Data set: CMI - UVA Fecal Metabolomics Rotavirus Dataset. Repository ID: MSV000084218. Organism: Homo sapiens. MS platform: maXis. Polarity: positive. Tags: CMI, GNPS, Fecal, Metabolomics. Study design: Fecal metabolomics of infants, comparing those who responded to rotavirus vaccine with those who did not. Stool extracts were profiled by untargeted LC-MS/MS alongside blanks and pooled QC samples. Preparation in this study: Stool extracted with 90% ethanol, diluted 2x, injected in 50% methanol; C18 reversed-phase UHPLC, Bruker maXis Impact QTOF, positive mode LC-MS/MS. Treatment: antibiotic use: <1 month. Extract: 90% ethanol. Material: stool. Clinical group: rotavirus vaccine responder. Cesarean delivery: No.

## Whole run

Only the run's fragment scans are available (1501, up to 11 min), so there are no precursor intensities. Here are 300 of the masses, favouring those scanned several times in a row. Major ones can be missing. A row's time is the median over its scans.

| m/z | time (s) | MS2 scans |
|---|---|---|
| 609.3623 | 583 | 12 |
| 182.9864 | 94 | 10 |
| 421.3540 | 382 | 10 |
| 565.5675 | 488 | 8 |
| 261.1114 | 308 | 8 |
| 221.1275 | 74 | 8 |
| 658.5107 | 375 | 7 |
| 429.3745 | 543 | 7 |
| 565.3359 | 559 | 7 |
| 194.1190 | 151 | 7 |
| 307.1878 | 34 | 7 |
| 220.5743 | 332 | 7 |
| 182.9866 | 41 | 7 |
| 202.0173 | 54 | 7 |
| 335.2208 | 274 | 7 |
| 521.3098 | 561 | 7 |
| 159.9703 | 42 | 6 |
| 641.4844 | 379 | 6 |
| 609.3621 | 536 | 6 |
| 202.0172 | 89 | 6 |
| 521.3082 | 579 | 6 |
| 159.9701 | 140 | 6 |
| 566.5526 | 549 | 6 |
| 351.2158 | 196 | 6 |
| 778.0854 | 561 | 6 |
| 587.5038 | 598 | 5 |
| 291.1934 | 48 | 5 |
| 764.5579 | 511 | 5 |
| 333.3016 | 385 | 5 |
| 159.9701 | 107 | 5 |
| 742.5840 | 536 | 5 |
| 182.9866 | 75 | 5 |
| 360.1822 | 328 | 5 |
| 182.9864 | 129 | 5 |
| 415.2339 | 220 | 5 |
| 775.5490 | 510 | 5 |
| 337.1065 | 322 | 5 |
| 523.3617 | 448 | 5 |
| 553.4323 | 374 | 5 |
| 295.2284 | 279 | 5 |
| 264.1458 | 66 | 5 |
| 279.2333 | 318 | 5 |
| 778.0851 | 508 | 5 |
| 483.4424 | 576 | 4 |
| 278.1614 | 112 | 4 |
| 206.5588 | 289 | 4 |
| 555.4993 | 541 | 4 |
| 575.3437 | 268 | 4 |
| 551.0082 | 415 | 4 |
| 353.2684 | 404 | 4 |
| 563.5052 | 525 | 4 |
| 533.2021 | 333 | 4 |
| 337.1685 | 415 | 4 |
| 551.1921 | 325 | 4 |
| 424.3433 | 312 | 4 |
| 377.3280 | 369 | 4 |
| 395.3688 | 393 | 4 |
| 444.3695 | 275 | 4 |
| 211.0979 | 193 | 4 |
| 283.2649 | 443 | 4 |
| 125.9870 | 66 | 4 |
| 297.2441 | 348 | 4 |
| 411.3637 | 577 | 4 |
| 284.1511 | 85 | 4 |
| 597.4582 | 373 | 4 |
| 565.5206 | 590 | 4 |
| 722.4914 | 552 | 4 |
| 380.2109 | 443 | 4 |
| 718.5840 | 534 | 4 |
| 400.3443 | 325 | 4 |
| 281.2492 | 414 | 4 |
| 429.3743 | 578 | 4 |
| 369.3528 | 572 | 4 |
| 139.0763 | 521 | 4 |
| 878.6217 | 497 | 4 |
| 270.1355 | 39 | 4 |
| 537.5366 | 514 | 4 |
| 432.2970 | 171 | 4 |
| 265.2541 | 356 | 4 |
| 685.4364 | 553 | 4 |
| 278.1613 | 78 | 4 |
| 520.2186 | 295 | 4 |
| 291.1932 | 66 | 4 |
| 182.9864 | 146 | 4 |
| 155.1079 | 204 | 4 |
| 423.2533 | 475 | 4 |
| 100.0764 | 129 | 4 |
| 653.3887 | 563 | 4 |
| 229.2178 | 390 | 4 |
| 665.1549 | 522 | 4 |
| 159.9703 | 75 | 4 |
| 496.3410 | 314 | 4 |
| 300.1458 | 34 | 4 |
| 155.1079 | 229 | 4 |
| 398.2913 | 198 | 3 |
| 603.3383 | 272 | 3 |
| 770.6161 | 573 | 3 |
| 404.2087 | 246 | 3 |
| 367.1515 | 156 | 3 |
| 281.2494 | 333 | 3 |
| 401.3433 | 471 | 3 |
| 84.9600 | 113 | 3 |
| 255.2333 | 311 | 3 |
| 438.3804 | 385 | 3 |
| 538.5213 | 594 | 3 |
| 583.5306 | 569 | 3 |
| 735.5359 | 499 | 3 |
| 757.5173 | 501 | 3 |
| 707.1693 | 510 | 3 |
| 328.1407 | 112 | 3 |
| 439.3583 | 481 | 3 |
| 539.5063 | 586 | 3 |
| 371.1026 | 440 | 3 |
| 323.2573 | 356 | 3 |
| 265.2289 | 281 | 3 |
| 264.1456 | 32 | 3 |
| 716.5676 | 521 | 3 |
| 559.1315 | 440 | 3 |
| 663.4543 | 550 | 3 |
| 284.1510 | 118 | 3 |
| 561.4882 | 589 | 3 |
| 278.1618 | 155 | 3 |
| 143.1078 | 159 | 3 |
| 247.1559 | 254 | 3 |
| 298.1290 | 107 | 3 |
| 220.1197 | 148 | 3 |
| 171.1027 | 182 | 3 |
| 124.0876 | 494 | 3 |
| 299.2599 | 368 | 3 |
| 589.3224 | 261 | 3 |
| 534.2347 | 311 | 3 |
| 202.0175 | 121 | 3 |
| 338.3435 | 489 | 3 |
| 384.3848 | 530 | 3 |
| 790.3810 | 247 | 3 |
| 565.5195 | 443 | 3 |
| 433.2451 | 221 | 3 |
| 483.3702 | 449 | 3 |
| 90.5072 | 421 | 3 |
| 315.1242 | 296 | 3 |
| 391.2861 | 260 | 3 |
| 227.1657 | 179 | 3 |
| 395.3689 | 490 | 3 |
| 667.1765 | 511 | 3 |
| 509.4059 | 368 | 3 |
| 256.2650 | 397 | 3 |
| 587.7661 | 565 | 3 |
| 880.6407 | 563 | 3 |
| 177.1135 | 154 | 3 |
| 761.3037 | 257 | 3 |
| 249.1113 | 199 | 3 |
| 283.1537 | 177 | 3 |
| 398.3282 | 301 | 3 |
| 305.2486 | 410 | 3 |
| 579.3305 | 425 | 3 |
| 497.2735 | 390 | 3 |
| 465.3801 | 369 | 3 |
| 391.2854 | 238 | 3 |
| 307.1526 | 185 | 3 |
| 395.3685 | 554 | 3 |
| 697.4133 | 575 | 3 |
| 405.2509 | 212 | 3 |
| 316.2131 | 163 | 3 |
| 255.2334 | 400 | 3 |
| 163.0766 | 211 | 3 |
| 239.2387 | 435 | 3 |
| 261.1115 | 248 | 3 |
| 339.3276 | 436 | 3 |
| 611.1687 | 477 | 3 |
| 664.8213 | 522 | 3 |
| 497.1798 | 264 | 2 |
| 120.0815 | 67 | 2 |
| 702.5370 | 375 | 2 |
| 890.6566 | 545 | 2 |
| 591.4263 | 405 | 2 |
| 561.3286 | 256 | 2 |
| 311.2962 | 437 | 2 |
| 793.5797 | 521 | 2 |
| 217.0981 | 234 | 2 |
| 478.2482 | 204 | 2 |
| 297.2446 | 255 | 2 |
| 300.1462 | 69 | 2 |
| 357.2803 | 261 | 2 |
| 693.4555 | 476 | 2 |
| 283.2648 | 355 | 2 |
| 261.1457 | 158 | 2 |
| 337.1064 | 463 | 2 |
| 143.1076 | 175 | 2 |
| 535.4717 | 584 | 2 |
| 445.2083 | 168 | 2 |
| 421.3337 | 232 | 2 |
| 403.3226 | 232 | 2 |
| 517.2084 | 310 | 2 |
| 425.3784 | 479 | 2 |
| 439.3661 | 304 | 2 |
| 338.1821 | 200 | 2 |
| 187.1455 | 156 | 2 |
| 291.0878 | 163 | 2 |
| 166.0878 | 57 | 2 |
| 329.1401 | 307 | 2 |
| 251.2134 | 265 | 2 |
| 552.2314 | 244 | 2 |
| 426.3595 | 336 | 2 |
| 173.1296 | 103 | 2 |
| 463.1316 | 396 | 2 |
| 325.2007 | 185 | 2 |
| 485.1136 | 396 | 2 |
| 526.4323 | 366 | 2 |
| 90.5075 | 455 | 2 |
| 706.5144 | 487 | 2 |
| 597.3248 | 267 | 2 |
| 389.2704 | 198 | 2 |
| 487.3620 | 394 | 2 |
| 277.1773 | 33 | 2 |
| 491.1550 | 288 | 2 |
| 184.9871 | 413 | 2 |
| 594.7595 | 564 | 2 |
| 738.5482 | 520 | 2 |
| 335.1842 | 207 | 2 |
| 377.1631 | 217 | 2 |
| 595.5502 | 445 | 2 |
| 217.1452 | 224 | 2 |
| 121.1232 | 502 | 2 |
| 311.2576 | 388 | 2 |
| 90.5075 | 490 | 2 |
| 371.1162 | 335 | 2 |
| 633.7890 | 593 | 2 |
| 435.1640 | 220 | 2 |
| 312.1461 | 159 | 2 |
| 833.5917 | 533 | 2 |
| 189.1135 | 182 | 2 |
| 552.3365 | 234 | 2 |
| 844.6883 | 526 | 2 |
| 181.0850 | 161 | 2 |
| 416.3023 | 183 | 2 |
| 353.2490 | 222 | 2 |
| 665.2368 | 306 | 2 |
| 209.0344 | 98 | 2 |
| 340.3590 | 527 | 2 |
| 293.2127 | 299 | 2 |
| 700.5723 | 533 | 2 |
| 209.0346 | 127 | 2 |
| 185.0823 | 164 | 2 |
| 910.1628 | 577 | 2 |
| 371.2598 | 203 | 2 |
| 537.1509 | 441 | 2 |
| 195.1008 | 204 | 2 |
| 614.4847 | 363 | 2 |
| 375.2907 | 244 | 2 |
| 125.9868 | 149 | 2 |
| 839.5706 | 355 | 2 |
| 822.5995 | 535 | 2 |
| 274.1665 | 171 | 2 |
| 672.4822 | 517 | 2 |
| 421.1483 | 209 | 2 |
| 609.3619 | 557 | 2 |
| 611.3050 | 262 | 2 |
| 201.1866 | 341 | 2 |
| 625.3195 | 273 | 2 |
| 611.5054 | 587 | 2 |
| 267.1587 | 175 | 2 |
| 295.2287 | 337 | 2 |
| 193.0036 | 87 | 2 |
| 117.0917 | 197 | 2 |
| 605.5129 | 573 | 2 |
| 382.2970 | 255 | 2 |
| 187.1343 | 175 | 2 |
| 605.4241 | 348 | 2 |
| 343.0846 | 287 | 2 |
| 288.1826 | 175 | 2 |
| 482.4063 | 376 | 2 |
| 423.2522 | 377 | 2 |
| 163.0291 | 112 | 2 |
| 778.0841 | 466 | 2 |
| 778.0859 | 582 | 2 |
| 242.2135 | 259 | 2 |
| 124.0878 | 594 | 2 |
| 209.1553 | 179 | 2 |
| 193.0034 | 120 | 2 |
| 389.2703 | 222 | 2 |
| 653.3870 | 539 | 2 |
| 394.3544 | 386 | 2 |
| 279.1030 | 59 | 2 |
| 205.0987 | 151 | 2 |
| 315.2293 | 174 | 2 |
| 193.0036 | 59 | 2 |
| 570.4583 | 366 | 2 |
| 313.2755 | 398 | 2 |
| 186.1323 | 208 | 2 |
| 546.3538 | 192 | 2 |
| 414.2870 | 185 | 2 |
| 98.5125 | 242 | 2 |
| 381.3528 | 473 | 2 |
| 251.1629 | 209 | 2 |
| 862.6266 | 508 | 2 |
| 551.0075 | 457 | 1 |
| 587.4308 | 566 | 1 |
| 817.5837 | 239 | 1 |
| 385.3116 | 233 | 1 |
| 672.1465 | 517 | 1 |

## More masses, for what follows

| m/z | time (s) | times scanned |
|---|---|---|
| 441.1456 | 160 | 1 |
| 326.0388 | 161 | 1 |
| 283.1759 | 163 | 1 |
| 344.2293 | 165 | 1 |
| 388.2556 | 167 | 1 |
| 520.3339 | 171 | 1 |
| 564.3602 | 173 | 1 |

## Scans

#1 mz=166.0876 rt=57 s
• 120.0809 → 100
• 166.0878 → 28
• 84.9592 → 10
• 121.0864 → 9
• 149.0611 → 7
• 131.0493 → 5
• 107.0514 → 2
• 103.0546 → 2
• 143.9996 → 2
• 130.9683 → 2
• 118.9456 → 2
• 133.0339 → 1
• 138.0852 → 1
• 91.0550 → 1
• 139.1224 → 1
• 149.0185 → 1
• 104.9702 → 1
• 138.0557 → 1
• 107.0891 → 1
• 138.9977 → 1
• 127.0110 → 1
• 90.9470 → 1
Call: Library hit: Phenylalanine; C9H11NO2; [M+H]+; NC(Cc1ccccc1)C(=O)O. (Organic acids and derivatives / Carboxylic acids and derivatives)

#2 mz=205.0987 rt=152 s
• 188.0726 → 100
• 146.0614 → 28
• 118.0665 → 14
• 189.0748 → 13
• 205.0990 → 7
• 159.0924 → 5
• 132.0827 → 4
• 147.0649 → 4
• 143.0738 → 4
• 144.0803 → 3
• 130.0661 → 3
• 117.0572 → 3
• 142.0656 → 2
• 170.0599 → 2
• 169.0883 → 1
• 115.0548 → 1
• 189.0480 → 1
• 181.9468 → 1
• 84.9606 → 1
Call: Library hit: Tryptophan; C11H12N2O2; [M+H]+; NC(Cc1c[nH]c2ccccc12)C(=O)O. Could also be O=C(O)CNCc1c[nH]c2ccccc12.

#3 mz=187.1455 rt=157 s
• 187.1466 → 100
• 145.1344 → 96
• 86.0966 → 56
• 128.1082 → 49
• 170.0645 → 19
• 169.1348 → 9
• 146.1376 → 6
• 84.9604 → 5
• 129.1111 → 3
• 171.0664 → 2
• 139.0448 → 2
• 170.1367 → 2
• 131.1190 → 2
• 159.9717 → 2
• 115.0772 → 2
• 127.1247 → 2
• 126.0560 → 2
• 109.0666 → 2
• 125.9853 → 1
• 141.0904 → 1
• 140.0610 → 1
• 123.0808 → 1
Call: [M+H]+ of C9H18N2O2: N-(5-acetamidopentyl)acetamide, CC(=O)NCCCCCNC(C)=O. (p = 0.97). Class: Carboxylic acids and derivatives.
Structure candidates for C9H18N2O2 [M+H]+, most likely first: N-(5-acetamidopentyl)acetamide, CC(=O)NCCCCCNC(C)=O, p=97% | something else, p=3%

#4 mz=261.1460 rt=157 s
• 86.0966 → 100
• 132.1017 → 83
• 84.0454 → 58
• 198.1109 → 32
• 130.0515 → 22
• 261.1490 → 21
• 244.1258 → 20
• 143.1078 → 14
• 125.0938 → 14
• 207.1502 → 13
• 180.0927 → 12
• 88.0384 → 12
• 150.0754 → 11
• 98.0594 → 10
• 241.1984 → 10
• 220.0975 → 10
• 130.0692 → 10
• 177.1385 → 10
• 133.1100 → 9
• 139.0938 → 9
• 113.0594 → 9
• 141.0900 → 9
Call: Tentatively gamma-Glutamylleucine, CC(C)CC(NC(=O)CCC(N)C(=O)O)C(=O)O or a related isomer (C11H20N2O5, [M+H]+). (p = 0.58). Class: Carboxylic acids and derivatives.
Structure candidates for C11H20N2O5 [M+H]+, most likely first: gamma-Glutamylleucine, CC(C)CC(NC(=O)CCC(N)C(=O)O)C(=O)O, p=44% | gamma-Glu-Ile, CCC(C)C(NC(=O)CCC(N)C(=O)O)C(=O)O, p=27% | 2-[[(4S)-4-amino-4-carboxybutanoyl]amino]hexanoic acid, CCCCC(NC(=O)CCC(N)C(=O)O)C(=O)O, p=4% | Glu-Leu, CC(C)CC(NC(=O)C(N)CCC(=O)O)C(=O)O, p=3% | something else, p=22%

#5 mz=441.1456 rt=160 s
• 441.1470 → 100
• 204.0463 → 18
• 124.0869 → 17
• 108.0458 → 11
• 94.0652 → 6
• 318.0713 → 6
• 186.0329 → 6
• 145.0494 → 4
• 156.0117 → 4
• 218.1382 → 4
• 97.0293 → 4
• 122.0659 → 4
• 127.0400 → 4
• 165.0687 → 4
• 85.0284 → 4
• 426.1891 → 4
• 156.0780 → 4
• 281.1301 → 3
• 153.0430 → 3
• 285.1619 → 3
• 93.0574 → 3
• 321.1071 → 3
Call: [M+H]+ of C18H24N4O7S; best candidate, uncertain: Cc1cc(C)nc(NS(=O)(=O)c2ccc(NC3OC(CO)C(O)C(O)C3O)cc2)n1. (p = 0.68).
Structure candidates for C18H24N4O7S [M+H]+, most likely first: Cc1cc(C)nc(NS(=O)(=O)c2ccc(NC3OC(CO)C(O)C(O)C3O)cc2)n1, p=68% | something else, p=32%

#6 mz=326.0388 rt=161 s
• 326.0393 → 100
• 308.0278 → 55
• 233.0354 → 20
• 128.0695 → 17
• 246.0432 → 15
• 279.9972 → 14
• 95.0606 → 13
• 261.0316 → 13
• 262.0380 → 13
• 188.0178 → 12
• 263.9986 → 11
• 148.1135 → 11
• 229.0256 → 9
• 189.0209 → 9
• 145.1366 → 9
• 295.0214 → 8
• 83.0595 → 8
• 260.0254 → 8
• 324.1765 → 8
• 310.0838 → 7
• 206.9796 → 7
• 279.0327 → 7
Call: Neutral losses: H2O to 308.0278, C2H6O to 279.9972. Likely Urothion, CSc1c(C(O)CO)sc2nc3nc(N)[nH]c(=O)c3nc12 (C11H11N5O3S2, [M+H]+). (p = 0.74).
Structure candidates for C11H11N5O3S2 [M+H]+, most likely first: Urothion, CSc1c(C(O)CO)sc2nc3nc(N)[nH]c(=O)c3nc12, p=74% | something else, p=26%

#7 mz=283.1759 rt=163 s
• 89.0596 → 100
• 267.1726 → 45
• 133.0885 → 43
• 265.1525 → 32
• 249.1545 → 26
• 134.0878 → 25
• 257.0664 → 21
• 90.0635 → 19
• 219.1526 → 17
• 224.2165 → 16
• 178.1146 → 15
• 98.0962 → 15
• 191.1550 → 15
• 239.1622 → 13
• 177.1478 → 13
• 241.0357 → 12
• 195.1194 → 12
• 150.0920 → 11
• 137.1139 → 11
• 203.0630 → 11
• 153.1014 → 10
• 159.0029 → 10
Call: [M+H]+ of C12H26O7; best candidate, uncertain: Hexaethylene glycol, OCCOCCOCCOCCOCCOCCO. Much of the strong signal is not assigned to this ion.

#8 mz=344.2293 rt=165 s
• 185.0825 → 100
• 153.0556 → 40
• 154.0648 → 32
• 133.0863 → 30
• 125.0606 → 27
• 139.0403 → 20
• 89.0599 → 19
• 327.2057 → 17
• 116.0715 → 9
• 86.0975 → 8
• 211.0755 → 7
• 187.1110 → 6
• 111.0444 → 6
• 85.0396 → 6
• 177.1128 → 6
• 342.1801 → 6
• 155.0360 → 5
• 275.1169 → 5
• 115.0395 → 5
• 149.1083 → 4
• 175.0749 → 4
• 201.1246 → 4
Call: Likely heptaethylene glycol, OCCOCCOCCOCCOCCOCCOCCO (C14H30O8, [M+NH4]+). (p = 0.84).
Structure candidates for C14H30O8 [M+NH4]+, most likely first: heptaethylene glycol, OCCOCCOCCOCCOCCOCCOCCO, p=84% | something else, p=16%

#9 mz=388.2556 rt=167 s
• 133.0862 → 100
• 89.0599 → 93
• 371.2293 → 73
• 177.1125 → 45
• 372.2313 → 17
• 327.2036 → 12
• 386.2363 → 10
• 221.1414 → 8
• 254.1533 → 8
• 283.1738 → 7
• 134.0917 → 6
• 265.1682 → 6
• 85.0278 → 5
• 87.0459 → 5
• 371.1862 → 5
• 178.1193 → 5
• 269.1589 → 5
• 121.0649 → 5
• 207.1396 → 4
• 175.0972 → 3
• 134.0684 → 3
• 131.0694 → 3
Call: Neutral losses: NH3 to 371.2293. Likely Octaethylene glycol, OCCOCCOCCOCCOCCOCCOCCOCCO (C16H34O9, [M+NH4]+). (p = 0.88). Class: Organooxygen compounds.
Structure candidates for C16H34O9 [M+NH4]+, most likely first: Octaethylene glycol, OCCOCCOCCOCCOCCOCCOCCOCCO, p=88% | something else, p=12%

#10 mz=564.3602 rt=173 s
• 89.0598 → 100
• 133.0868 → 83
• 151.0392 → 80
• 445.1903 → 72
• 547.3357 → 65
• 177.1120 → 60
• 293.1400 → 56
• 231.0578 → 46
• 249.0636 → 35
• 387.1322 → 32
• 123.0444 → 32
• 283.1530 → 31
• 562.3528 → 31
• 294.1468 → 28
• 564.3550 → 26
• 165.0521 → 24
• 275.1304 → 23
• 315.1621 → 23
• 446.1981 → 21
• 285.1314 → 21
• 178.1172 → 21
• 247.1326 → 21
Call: Neutral losses: NH3 to 547.3357. Likely dodecaethylene glycol, OCCOCCOCCOCCOCCOCCOCCOCCOCCOCCOCCOCCO (C24H50O13, [M+NH4]+).

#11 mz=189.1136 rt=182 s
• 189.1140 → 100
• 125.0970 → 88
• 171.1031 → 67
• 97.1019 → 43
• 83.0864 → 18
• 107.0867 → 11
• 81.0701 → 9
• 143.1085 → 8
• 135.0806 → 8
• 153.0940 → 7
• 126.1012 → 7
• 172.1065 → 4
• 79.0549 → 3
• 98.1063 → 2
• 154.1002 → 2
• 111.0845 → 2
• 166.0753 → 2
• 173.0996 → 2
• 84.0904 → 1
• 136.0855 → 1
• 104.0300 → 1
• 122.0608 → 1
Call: Neutral formula C9H16O4 ([M+H]+); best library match Azelaic acid, SMILES O=C(O)CCCCCCCC(=O)O. A positional isomer or stereoisomer could give the same spectrum. (Lipids and lipid-like molecules > Fatty Acyls)

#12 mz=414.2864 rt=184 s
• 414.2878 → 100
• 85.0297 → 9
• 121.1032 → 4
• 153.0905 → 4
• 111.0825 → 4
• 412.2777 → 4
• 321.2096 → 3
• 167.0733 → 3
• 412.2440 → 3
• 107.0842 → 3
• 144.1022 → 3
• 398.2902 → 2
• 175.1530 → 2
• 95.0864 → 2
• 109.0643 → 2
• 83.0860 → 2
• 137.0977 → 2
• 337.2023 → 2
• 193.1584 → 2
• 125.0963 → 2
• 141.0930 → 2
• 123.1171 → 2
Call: acylcarnitine; CAR 15:2;O2; C22H39NO6; [M+H]+.

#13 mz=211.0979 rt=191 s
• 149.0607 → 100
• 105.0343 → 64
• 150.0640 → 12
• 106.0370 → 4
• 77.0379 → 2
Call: Likely 2-(2-Hydroxyethoxy)ethyl benzoate, O=C(OCCOCCO)c1ccccc1 (C11H14O4, [M+H]+). (p = 0.76). Class: Benzene and substituted derivatives.
Structure candidates for C11H14O4 [M+H]+, most likely first: 2-(2-Hydroxyethoxy)ethyl benzoate, O=C(OCCOCCO)c1ccccc1, p=76% | something else, p=24%

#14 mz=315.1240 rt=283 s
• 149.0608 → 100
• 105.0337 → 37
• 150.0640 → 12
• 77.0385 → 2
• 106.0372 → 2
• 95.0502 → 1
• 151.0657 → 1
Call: Likely Diethylene glycol dibenzoate, O=C(OCCOCCOC(=O)c1ccccc1)c1ccccc1 (C18H18O5, [M+H]+). (p = 0.84).
Structure candidates for C18H18O5 [M+H]+, most likely first: Diethylene glycol dibenzoate, O=C(OCCOCCOC(=O)c1ccccc1)c1ccccc1, p=84% | something else, p=16%

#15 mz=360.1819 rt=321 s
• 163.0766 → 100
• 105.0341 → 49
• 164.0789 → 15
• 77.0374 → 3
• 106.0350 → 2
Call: Likely Di(propylene glycol) dibenzoate, CC(COCC(C)OC(=O)c1ccccc1)OC(=O)c1ccccc1 or a close isomer (C20H22O5, [M+NH4]+). (p = 0.83). Class: Benzene and substituted derivatives.
Structure candidates for C20H22O5 [M+NH4]+, most likely first: Di(propylene glycol) dibenzoate, CC(COCC(C)OC(=O)c1ccccc1)OC(=O)c1ccccc1, p=31% | 2-(2-benzoyloxypropoxy)propyl benzoate, CC(COC(=O)c1ccccc1)OCC(C)OC(=O)c1ccccc1, p=14% | 2-(1-benzoyloxypropan-2-yloxy)propyl benzoate, CC(COC(=O)c1ccccc1)OC(C)COC(=O)c1ccccc1, p=6% | 3-(3-benzoyloxypropoxy)propyl benzoate, O=C(OCCCOCCCOC(=O)c1ccccc1)c1ccccc1, p=4% | something else, p=45%

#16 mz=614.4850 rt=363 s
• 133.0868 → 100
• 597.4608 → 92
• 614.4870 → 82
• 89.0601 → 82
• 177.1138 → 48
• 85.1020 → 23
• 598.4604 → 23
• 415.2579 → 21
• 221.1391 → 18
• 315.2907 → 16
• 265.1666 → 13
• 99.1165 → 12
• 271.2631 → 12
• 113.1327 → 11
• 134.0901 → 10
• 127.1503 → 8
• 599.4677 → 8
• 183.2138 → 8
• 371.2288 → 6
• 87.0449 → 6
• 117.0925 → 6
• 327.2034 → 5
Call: Neutral losses: NH3 to 597.4608. Tentatively CCCCCCCCCCCCCOCCOCCOCCOCCOCCOCCOCCOCCOCCO or a related isomer (C31H64O10, [M+NH4]+). (p = 0.51). Class: Organooxygen compounds.
Structure candidates for C31H64O10 [M+NH4]+, most likely first: CCCCCCCCCCCCCOCCOCCOCCOCCOCCOCCOCCOCCOCCO, p=37% | CC(C)CCCCCCCCCCOCCOCCOCCOCCOCCOCCOCCOCCOCCO, p=6% | CCCCCCCCCCC(C)COCCOCCOCCOCCOCCOCCOCCOCCOCCO, p=4% | something else, p=53%

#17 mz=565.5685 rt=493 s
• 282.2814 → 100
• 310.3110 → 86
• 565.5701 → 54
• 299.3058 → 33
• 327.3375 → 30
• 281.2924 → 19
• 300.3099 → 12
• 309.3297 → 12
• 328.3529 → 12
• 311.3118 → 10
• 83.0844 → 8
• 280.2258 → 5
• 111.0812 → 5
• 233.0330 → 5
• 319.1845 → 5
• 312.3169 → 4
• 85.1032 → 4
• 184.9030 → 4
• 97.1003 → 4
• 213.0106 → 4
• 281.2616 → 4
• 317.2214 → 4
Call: Likely N-[2-(hexadecanoylamino)ethyl]octadecanamide, CCCCCCCCCCCCCCCCCC(=O)NCCNC(=O)CCCCCCCCCCCCCCC or a close isomer (C36H72N2O2, [M+H]+). (p = 0.74) Class: Fatty Acyls.

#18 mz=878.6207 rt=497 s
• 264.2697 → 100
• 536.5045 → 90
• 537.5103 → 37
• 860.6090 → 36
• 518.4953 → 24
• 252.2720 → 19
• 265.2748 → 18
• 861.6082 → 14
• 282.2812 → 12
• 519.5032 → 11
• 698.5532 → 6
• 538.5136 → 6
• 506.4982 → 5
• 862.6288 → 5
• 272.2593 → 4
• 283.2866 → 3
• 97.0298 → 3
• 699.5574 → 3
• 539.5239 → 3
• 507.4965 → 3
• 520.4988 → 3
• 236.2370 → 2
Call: Neutral losses: H2O to 860.6090. Tentatively the lipid Hex2Cer 34:1;O3 (C46H87NO14, [M+H]+). (p = 0.88)

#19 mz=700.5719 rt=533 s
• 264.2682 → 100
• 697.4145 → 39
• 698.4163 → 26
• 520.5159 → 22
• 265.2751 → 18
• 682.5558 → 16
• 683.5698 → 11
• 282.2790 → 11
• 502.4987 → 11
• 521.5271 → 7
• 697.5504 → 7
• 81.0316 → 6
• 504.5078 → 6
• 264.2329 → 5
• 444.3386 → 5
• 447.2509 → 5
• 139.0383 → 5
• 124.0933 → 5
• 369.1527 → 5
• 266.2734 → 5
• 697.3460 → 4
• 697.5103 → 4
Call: Fragments are those of a hexosylceramide. Mass fits HexCer 18:1;O2/16:0, C40H77NO8, as [M+H]+.

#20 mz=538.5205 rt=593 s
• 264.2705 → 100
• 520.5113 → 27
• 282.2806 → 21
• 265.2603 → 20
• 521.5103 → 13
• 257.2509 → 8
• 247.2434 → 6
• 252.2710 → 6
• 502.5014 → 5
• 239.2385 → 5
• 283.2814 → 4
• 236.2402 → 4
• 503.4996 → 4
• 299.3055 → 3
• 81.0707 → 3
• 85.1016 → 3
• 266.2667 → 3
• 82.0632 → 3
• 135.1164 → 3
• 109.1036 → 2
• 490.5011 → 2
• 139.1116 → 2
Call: Cer 18:1;O2/16:0, C34H67NO3, [M+H]+; ceramide by its class-specific fragments.

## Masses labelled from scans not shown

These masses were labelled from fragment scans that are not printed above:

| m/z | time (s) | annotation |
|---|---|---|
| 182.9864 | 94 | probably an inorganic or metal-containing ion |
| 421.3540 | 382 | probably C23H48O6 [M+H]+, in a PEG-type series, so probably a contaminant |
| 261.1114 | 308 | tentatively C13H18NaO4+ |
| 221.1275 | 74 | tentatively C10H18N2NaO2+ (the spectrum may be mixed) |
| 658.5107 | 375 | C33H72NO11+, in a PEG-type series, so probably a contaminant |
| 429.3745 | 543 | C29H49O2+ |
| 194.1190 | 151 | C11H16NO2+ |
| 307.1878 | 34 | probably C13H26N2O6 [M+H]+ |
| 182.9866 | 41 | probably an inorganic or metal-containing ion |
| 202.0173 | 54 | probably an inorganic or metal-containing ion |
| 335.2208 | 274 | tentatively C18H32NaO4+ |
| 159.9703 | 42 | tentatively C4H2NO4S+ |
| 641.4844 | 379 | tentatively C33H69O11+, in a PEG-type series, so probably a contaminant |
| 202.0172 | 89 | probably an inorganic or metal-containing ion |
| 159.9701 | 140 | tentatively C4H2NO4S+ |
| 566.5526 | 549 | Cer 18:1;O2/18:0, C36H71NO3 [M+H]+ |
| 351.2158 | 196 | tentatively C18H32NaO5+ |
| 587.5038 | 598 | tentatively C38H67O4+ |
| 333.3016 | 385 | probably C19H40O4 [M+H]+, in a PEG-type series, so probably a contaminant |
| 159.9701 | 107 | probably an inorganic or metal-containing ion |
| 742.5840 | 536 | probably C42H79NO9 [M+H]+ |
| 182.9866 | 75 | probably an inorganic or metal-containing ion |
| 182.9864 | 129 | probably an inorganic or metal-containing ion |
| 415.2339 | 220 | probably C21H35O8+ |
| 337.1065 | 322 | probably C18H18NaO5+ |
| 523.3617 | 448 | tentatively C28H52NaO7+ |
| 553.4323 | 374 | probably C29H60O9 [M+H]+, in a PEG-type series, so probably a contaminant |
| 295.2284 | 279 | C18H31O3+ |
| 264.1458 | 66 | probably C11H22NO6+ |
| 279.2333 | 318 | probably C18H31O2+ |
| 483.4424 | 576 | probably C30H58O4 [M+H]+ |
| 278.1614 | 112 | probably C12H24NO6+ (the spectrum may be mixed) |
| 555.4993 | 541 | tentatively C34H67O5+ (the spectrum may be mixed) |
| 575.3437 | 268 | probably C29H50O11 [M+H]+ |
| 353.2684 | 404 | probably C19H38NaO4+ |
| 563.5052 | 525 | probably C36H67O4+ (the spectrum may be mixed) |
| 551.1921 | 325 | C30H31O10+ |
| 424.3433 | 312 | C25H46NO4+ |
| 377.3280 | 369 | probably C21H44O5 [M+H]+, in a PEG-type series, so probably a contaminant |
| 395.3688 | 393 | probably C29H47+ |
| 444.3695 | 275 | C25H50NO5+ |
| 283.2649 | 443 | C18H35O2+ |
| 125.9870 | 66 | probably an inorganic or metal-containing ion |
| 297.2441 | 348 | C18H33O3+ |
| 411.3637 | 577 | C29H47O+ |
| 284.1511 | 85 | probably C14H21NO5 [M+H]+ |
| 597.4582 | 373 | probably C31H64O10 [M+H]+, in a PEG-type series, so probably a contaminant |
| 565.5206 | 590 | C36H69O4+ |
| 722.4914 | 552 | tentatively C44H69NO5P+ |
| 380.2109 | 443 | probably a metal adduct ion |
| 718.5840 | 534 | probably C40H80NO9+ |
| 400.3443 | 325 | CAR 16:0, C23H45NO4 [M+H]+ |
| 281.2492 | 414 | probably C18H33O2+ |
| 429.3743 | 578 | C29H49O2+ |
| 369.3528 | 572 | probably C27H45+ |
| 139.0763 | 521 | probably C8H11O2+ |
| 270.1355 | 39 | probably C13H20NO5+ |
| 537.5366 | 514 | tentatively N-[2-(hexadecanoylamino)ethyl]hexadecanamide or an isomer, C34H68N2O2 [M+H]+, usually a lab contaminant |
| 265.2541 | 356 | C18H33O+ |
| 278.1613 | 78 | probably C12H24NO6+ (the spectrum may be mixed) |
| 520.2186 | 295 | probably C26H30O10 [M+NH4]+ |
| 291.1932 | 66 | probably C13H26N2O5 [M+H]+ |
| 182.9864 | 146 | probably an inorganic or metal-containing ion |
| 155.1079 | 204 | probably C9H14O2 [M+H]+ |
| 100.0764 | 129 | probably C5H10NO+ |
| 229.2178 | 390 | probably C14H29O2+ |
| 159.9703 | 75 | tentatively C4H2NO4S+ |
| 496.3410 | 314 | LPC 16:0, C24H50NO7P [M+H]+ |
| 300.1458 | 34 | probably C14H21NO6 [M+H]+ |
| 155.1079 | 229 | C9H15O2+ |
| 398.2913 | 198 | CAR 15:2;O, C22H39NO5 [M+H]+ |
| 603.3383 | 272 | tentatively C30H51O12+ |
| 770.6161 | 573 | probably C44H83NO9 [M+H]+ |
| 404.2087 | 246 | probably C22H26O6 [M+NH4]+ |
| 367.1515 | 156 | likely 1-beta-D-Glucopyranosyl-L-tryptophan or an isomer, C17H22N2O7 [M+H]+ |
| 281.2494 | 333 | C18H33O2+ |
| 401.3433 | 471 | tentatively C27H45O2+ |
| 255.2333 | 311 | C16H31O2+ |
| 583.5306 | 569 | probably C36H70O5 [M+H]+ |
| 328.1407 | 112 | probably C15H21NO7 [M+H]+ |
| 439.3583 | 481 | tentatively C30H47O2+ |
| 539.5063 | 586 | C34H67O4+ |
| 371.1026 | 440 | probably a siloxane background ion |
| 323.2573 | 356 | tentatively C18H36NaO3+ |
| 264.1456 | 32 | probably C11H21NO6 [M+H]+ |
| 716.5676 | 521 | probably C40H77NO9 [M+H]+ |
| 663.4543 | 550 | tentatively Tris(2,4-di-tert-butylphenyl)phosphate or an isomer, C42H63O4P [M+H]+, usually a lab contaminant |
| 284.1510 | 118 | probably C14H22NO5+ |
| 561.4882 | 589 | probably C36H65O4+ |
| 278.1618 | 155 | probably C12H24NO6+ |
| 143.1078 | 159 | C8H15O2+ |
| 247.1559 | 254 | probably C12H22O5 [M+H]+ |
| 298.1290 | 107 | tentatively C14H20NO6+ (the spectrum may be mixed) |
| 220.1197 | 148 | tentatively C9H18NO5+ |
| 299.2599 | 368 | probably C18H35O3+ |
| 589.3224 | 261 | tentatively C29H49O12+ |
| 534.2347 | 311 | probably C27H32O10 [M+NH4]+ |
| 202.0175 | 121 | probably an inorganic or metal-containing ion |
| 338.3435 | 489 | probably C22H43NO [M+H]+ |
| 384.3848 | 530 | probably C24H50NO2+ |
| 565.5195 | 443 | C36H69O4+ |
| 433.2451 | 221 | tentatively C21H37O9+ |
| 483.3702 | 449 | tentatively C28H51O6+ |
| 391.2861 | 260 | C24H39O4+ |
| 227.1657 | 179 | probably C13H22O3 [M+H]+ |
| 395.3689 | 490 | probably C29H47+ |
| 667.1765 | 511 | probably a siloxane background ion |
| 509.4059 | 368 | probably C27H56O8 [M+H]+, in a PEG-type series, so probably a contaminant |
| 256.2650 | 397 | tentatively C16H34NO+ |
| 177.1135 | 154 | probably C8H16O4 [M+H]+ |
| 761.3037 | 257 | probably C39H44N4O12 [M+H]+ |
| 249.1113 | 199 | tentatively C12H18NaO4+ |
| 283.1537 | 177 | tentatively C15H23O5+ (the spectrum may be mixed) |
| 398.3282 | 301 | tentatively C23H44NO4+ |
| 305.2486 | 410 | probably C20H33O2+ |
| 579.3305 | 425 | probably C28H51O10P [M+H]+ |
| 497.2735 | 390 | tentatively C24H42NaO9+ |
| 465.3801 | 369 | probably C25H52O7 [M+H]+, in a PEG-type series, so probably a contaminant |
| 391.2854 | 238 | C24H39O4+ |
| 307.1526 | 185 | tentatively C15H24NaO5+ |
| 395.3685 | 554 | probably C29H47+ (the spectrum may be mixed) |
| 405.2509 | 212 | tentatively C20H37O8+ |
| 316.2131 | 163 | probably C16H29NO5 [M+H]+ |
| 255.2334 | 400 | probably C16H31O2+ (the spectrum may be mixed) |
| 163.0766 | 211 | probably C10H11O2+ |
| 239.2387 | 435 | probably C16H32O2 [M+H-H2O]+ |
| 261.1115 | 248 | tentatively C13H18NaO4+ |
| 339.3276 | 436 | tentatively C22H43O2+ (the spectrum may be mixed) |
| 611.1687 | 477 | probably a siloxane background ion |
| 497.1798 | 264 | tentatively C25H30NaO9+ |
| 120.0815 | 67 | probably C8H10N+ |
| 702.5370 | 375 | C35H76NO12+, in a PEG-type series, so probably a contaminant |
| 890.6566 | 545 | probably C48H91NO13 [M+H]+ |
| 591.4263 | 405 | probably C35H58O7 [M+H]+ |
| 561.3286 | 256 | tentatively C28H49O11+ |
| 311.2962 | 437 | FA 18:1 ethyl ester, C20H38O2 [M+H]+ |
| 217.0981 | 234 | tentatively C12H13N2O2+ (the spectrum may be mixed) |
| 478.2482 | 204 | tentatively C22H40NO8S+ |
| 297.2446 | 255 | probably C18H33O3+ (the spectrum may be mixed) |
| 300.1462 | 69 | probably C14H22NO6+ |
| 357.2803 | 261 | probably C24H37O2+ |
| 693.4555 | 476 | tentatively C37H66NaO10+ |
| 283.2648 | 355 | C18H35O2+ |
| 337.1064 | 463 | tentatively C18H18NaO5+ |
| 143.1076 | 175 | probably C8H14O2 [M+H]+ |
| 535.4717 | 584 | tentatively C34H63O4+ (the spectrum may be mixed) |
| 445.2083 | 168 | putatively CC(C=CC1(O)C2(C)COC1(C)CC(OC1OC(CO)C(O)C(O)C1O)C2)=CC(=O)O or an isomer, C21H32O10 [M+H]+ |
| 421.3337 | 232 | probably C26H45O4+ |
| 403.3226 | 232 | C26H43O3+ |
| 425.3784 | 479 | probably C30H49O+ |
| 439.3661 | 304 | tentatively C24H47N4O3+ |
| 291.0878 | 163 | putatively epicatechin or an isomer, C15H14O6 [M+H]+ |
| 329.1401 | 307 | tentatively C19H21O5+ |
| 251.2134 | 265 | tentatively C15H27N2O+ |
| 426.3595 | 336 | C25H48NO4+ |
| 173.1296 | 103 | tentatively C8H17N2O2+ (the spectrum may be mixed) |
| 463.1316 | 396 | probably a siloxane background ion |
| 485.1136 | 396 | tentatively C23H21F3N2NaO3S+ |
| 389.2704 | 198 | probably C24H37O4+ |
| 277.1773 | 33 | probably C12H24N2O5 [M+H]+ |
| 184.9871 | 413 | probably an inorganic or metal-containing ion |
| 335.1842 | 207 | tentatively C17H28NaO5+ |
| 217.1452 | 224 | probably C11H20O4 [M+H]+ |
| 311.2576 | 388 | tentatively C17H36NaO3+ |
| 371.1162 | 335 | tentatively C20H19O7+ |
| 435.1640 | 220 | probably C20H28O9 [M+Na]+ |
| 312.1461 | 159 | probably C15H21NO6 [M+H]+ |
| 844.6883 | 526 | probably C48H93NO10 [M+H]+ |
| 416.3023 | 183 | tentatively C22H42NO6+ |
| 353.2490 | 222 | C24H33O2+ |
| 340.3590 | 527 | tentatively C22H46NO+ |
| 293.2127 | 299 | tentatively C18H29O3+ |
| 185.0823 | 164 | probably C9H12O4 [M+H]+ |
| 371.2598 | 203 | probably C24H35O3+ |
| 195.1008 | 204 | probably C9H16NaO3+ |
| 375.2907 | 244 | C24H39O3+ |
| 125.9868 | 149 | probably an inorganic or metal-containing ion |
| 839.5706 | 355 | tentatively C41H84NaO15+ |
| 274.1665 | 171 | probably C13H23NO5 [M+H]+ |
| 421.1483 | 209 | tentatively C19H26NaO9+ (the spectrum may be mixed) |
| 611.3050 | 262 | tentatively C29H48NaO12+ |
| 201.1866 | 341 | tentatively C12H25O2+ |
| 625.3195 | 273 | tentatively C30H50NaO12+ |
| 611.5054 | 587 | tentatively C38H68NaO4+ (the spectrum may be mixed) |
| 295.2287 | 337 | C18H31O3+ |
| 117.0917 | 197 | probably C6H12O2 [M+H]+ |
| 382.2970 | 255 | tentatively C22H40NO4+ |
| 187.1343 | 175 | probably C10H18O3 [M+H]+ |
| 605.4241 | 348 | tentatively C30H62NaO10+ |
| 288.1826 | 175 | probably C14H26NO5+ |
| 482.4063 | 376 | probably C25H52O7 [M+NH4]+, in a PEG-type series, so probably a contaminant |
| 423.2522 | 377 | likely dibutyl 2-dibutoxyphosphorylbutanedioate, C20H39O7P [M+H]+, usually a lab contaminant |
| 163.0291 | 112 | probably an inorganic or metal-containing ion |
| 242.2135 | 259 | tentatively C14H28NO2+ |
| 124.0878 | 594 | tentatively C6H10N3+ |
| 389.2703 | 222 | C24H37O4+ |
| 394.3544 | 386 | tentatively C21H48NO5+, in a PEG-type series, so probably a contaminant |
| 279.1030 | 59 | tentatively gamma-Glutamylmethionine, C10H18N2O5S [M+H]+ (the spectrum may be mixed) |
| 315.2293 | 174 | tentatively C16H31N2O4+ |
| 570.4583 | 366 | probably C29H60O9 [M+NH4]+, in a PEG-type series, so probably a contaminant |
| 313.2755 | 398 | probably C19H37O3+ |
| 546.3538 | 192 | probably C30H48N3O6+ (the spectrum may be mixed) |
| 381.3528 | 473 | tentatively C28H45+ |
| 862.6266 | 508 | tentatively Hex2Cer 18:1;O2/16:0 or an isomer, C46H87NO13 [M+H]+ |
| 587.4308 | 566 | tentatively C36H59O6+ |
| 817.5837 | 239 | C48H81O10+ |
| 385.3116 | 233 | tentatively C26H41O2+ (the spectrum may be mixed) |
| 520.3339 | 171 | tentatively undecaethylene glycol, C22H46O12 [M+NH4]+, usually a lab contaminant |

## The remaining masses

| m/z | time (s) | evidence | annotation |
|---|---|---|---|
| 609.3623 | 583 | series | probably a PEG-type polymer or detergent, one of a series with steps of C2H4O |
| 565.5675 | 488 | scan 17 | likely N-[2-(hexadecanoylamino)ethyl]octadecanamide or an isomer, C36H72N2O2 [M+H]+, usually a lab contaminant |
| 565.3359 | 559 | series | probably a PEG-type polymer or detergent, one of a series with steps of C2H4O |
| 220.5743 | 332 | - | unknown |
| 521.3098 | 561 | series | probably a PEG-type polymer or detergent, one of a series with steps of C2H4O |
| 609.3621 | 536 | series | probably a PEG-type polymer or detergent, one of a series with steps of C2H4O |
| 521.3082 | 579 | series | probably a PEG-type polymer or detergent, one of a series with steps of C2H4O |
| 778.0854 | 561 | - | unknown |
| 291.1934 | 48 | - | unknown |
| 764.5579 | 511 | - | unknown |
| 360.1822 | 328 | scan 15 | likely Di(propylene glycol) dibenzoate or an isomer, C20H22O5 [M+NH4]+, usually a lab contaminant |
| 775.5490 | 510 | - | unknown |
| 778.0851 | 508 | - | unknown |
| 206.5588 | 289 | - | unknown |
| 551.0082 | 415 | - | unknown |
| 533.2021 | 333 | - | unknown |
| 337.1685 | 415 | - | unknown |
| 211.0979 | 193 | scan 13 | likely 2-(2-Hydroxyethoxy)ethyl benzoate, C11H14O4 [M+H]+, usually a lab contaminant |
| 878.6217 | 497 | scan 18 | tentatively Hex2Cer 34:1;O3, C46H87NO14 [M+H]+ |
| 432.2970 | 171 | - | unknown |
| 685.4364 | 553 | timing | probably [M+Na]+ of the molecule that gives 663.4543 (tentatively Tris(2,4-di-tert-butylphenyl)phosphate or an isomer), usually a lab contaminant |
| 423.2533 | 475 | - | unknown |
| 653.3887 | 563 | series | probably a PEG-type polymer or detergent, one of a series with steps of C2H4O |
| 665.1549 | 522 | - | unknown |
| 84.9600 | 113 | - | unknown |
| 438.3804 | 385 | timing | probably [M+NH4]+ of the molecule that gives 421.3540 (C23H48O6), in a PEG-type series, so probably a contaminant |
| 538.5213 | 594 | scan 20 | Cer 18:1;O2/16:0, C34H67NO3 [M+H]+ |
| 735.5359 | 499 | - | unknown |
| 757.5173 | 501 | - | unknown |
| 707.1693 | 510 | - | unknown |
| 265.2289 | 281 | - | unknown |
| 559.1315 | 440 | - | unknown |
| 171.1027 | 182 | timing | probably [M+H-H2O]+ of the molecule that gives 189.1135 (putatively Azelaic acid) |
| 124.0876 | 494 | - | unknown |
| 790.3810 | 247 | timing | probably [2M+NH4]+ of the molecule that gives 404.2087 (C22H26O6) |
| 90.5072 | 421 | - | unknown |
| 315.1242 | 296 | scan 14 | likely Diethylene glycol dibenzoate, C18H18O5 [M+H]+, usually a lab contaminant |
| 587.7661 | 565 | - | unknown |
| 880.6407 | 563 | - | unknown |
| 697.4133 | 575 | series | probably a PEG-type polymer or detergent, one of a series with steps of C2H4O |
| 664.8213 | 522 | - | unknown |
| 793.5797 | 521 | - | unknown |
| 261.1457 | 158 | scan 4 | tentatively gamma-Glutamylleucine or an isomer, C11H20N2O5 [M+H]+ |
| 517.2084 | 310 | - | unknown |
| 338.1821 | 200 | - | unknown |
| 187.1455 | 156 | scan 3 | N-(5-acetamidopentyl)acetamide, C9H18N2O2 [M+H]+ |
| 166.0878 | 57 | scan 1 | putatively Phenylalanine, C9H11NO2 [M+H]+ |
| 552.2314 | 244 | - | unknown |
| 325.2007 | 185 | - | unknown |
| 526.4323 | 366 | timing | probably [M+NH4]+ of the molecule that gives 509.4059 (C27H56O8), in a PEG-type series, so probably a contaminant |
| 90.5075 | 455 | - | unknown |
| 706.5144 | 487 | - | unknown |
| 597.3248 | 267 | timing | probably [M+Na]+ of the molecule that gives 575.3437 (C29H50O11) |
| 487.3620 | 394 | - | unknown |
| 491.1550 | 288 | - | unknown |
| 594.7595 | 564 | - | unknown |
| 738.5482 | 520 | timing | probably [M+Na]+ of the molecule that gives 716.5676 (C40H77NO9) |
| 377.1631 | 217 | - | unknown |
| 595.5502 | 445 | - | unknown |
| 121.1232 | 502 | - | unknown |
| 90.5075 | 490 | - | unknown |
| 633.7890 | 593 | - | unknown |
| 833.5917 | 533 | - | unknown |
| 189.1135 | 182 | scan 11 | putatively Azelaic acid, C9H16O4 [M+H]+ |
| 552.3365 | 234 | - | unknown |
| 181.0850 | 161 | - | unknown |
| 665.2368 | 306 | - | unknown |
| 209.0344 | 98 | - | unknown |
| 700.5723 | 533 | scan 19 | HexCer 18:1;O2/16:0, C40H77NO8 [M+H]+ |
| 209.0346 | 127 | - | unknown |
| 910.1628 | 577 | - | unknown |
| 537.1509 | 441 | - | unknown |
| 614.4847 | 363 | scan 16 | tentatively CCCCCCCCCCCCCOCCOCCOCCOCCOCCOCCOCCOCCOCCO or an isomer, C31H64O10 [M+NH4]+, usually a lab contaminant |
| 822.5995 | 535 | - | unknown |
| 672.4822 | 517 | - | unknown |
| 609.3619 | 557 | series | probably a PEG-type polymer or detergent, one of a series with steps of C2H4O |
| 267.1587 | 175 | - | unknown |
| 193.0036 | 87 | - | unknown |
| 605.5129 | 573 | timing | probably [M+Na]+ of the molecule that gives 583.5306 (C36H70O5) |
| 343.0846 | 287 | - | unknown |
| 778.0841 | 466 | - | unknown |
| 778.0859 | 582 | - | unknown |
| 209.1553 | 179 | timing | probably [M+H-H2O]+ of the molecule that gives 227.1657 (C13H22O3) |
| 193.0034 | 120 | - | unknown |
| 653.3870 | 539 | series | probably a PEG-type polymer or detergent, one of a series with steps of C2H4O |
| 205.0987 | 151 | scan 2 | putatively Tryptophan or an isomer, C11H12N2O2 [M+H]+ |
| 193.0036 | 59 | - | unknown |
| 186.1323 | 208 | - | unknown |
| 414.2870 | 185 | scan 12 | CAR 15:2;O2, C22H39NO6 [M+H]+ |
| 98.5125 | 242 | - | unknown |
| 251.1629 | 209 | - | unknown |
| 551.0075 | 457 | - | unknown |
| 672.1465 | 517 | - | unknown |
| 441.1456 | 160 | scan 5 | tentatively Cc1cc(C)nc(NS(=O)(=O)c2ccc(NC3OC(CO)C(O)C(O)C3O)cc2)n1, C18H24N4O7S [M+H]+ |
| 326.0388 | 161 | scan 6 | likely Urothion, C11H11N5O3S2 [M+H]+ |
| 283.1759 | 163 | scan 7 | tentatively Hexaethylene glycol, C12H26O7 [M+H]+ (the spectrum may be mixed), usually a lab contaminant |
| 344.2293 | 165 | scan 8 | likely heptaethylene glycol, C14H30O8 [M+NH4]+, usually a lab contaminant |
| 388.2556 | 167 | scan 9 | likely Octaethylene glycol, C16H34O9 [M+NH4]+, usually a lab contaminant |
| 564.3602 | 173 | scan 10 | likely dodecaethylene glycol, C24H50O13 [M+NH4]+, usually a lab contaminant |

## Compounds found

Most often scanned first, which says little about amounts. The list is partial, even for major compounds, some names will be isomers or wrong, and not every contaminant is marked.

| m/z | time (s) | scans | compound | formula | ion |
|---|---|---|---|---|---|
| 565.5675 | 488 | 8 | likely N-[2-(hexadecanoylamino)ethyl]octadecanamide or an isomer, usually a lab contaminant | C36H72N2O2 | [M+H]+ |
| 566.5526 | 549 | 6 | Cer 18:1;O2/18:0 | C36H71NO3 | [M+H]+ |
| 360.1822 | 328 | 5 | likely Di(propylene glycol) dibenzoate or an isomer, usually a lab contaminant | C20H22O5 | [M+NH4]+ |
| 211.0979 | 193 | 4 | likely 2-(2-Hydroxyethoxy)ethyl benzoate, usually a lab contaminant | C11H14O4 | [M+H]+ |
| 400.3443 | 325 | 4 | CAR 16:0 | C23H45NO4 | [M+H]+ |
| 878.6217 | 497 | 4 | tentatively Hex2Cer 34:1;O3 | C46H87NO14 | [M+H]+ |
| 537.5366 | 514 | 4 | tentatively N-[2-(hexadecanoylamino)ethyl]hexadecanamide or an isomer, usually a lab contaminant | C34H68N2O2 | [M+H]+ |
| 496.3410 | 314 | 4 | LPC 16:0 | C24H50NO7P | [M+H]+ |
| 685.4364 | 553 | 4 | tentatively Tris(2,4-di-tert-butylphenyl)phosphate or an isomer, usually a lab contaminant | C42H63O4P | probably [M+Na]+ |
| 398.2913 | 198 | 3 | CAR 15:2;O | C22H39NO5 | [M+H]+ |
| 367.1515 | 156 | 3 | likely 1-beta-D-Glucopyranosyl-L-tryptophan or an isomer | C17H22N2O7 | [M+H]+ |
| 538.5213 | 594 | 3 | Cer 18:1;O2/16:0 | C34H67NO3 | [M+H]+ |
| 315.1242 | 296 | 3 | likely Diethylene glycol dibenzoate, usually a lab contaminant | C18H18O5 | [M+H]+ |
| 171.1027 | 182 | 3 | putatively Azelaic acid | C9H16O4 | probably [M+H-H2O]+ |
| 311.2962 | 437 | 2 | FA 18:1 ethyl ester | C20H38O2 | [M+H]+ |
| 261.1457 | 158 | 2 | tentatively gamma-Glutamylleucine or an isomer | C11H20N2O5 | [M+H]+ |
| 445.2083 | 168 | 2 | putatively CC(C=CC1(O)C2(C)COC1(C)CC(OC1OC(CO)C(O)C(O)C1O)C2)=CC(=O)O or an isomer | C21H32O10 | [M+H]+ |
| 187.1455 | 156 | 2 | N-(5-acetamidopentyl)acetamide | C9H18N2O2 | [M+H]+ |
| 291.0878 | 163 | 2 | putatively epicatechin or an isomer | C15H14O6 | [M+H]+ |
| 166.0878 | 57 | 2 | putatively Phenylalanine | C9H11NO2 | [M+H]+ |
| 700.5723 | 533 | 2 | HexCer 18:1;O2/16:0 | C40H77NO8 | [M+H]+ |
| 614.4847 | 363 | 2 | tentatively CCCCCCCCCCCCCOCCOCCOCCOCCOCCOCCOCCOCCOCCO or an isomer, usually a lab contaminant | C31H64O10 | [M+NH4]+ |
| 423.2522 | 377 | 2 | likely dibutyl 2-dibutoxyphosphorylbutanedioate, usually a lab contaminant | C20H39O7P | [M+H]+ |
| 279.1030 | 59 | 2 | tentatively gamma-Glutamylmethionine (the spectrum may be mixed) | C10H18N2O5S | [M+H]+ |
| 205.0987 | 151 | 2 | putatively Tryptophan or an isomer | C11H12N2O2 | [M+H]+ |
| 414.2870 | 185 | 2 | CAR 15:2;O2 | C22H39NO6 | [M+H]+ |
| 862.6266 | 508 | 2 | tentatively Hex2Cer 18:1;O2/16:0 or an isomer | C46H87NO13 | [M+H]+ |
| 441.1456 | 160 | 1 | tentatively Cc1cc(C)nc(NS(=O)(=O)c2ccc(NC3OC(CO)C(O)C(O)C3O)cc2)n1 | C18H24N4O7S | [M+H]+ |
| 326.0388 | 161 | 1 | likely Urothion | C11H11N5O3S2 | [M+H]+ |
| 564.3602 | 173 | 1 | likely dodecaethylene glycol, usually a lab contaminant | C24H50O13 | [M+NH4]+ |
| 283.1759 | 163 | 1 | tentatively Hexaethylene glycol (the spectrum may be mixed), usually a lab contaminant | C12H26O7 | [M+H]+ |
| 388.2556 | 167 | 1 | likely Octaethylene glycol, usually a lab contaminant | C16H34O9 | [M+NH4]+ |
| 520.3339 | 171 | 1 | tentatively undecaethylene glycol, usually a lab contaminant | C22H46O12 | [M+NH4]+ |
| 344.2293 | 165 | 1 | likely heptaethylene glycol, usually a lab contaminant | C14H30O8 | [M+NH4]+ |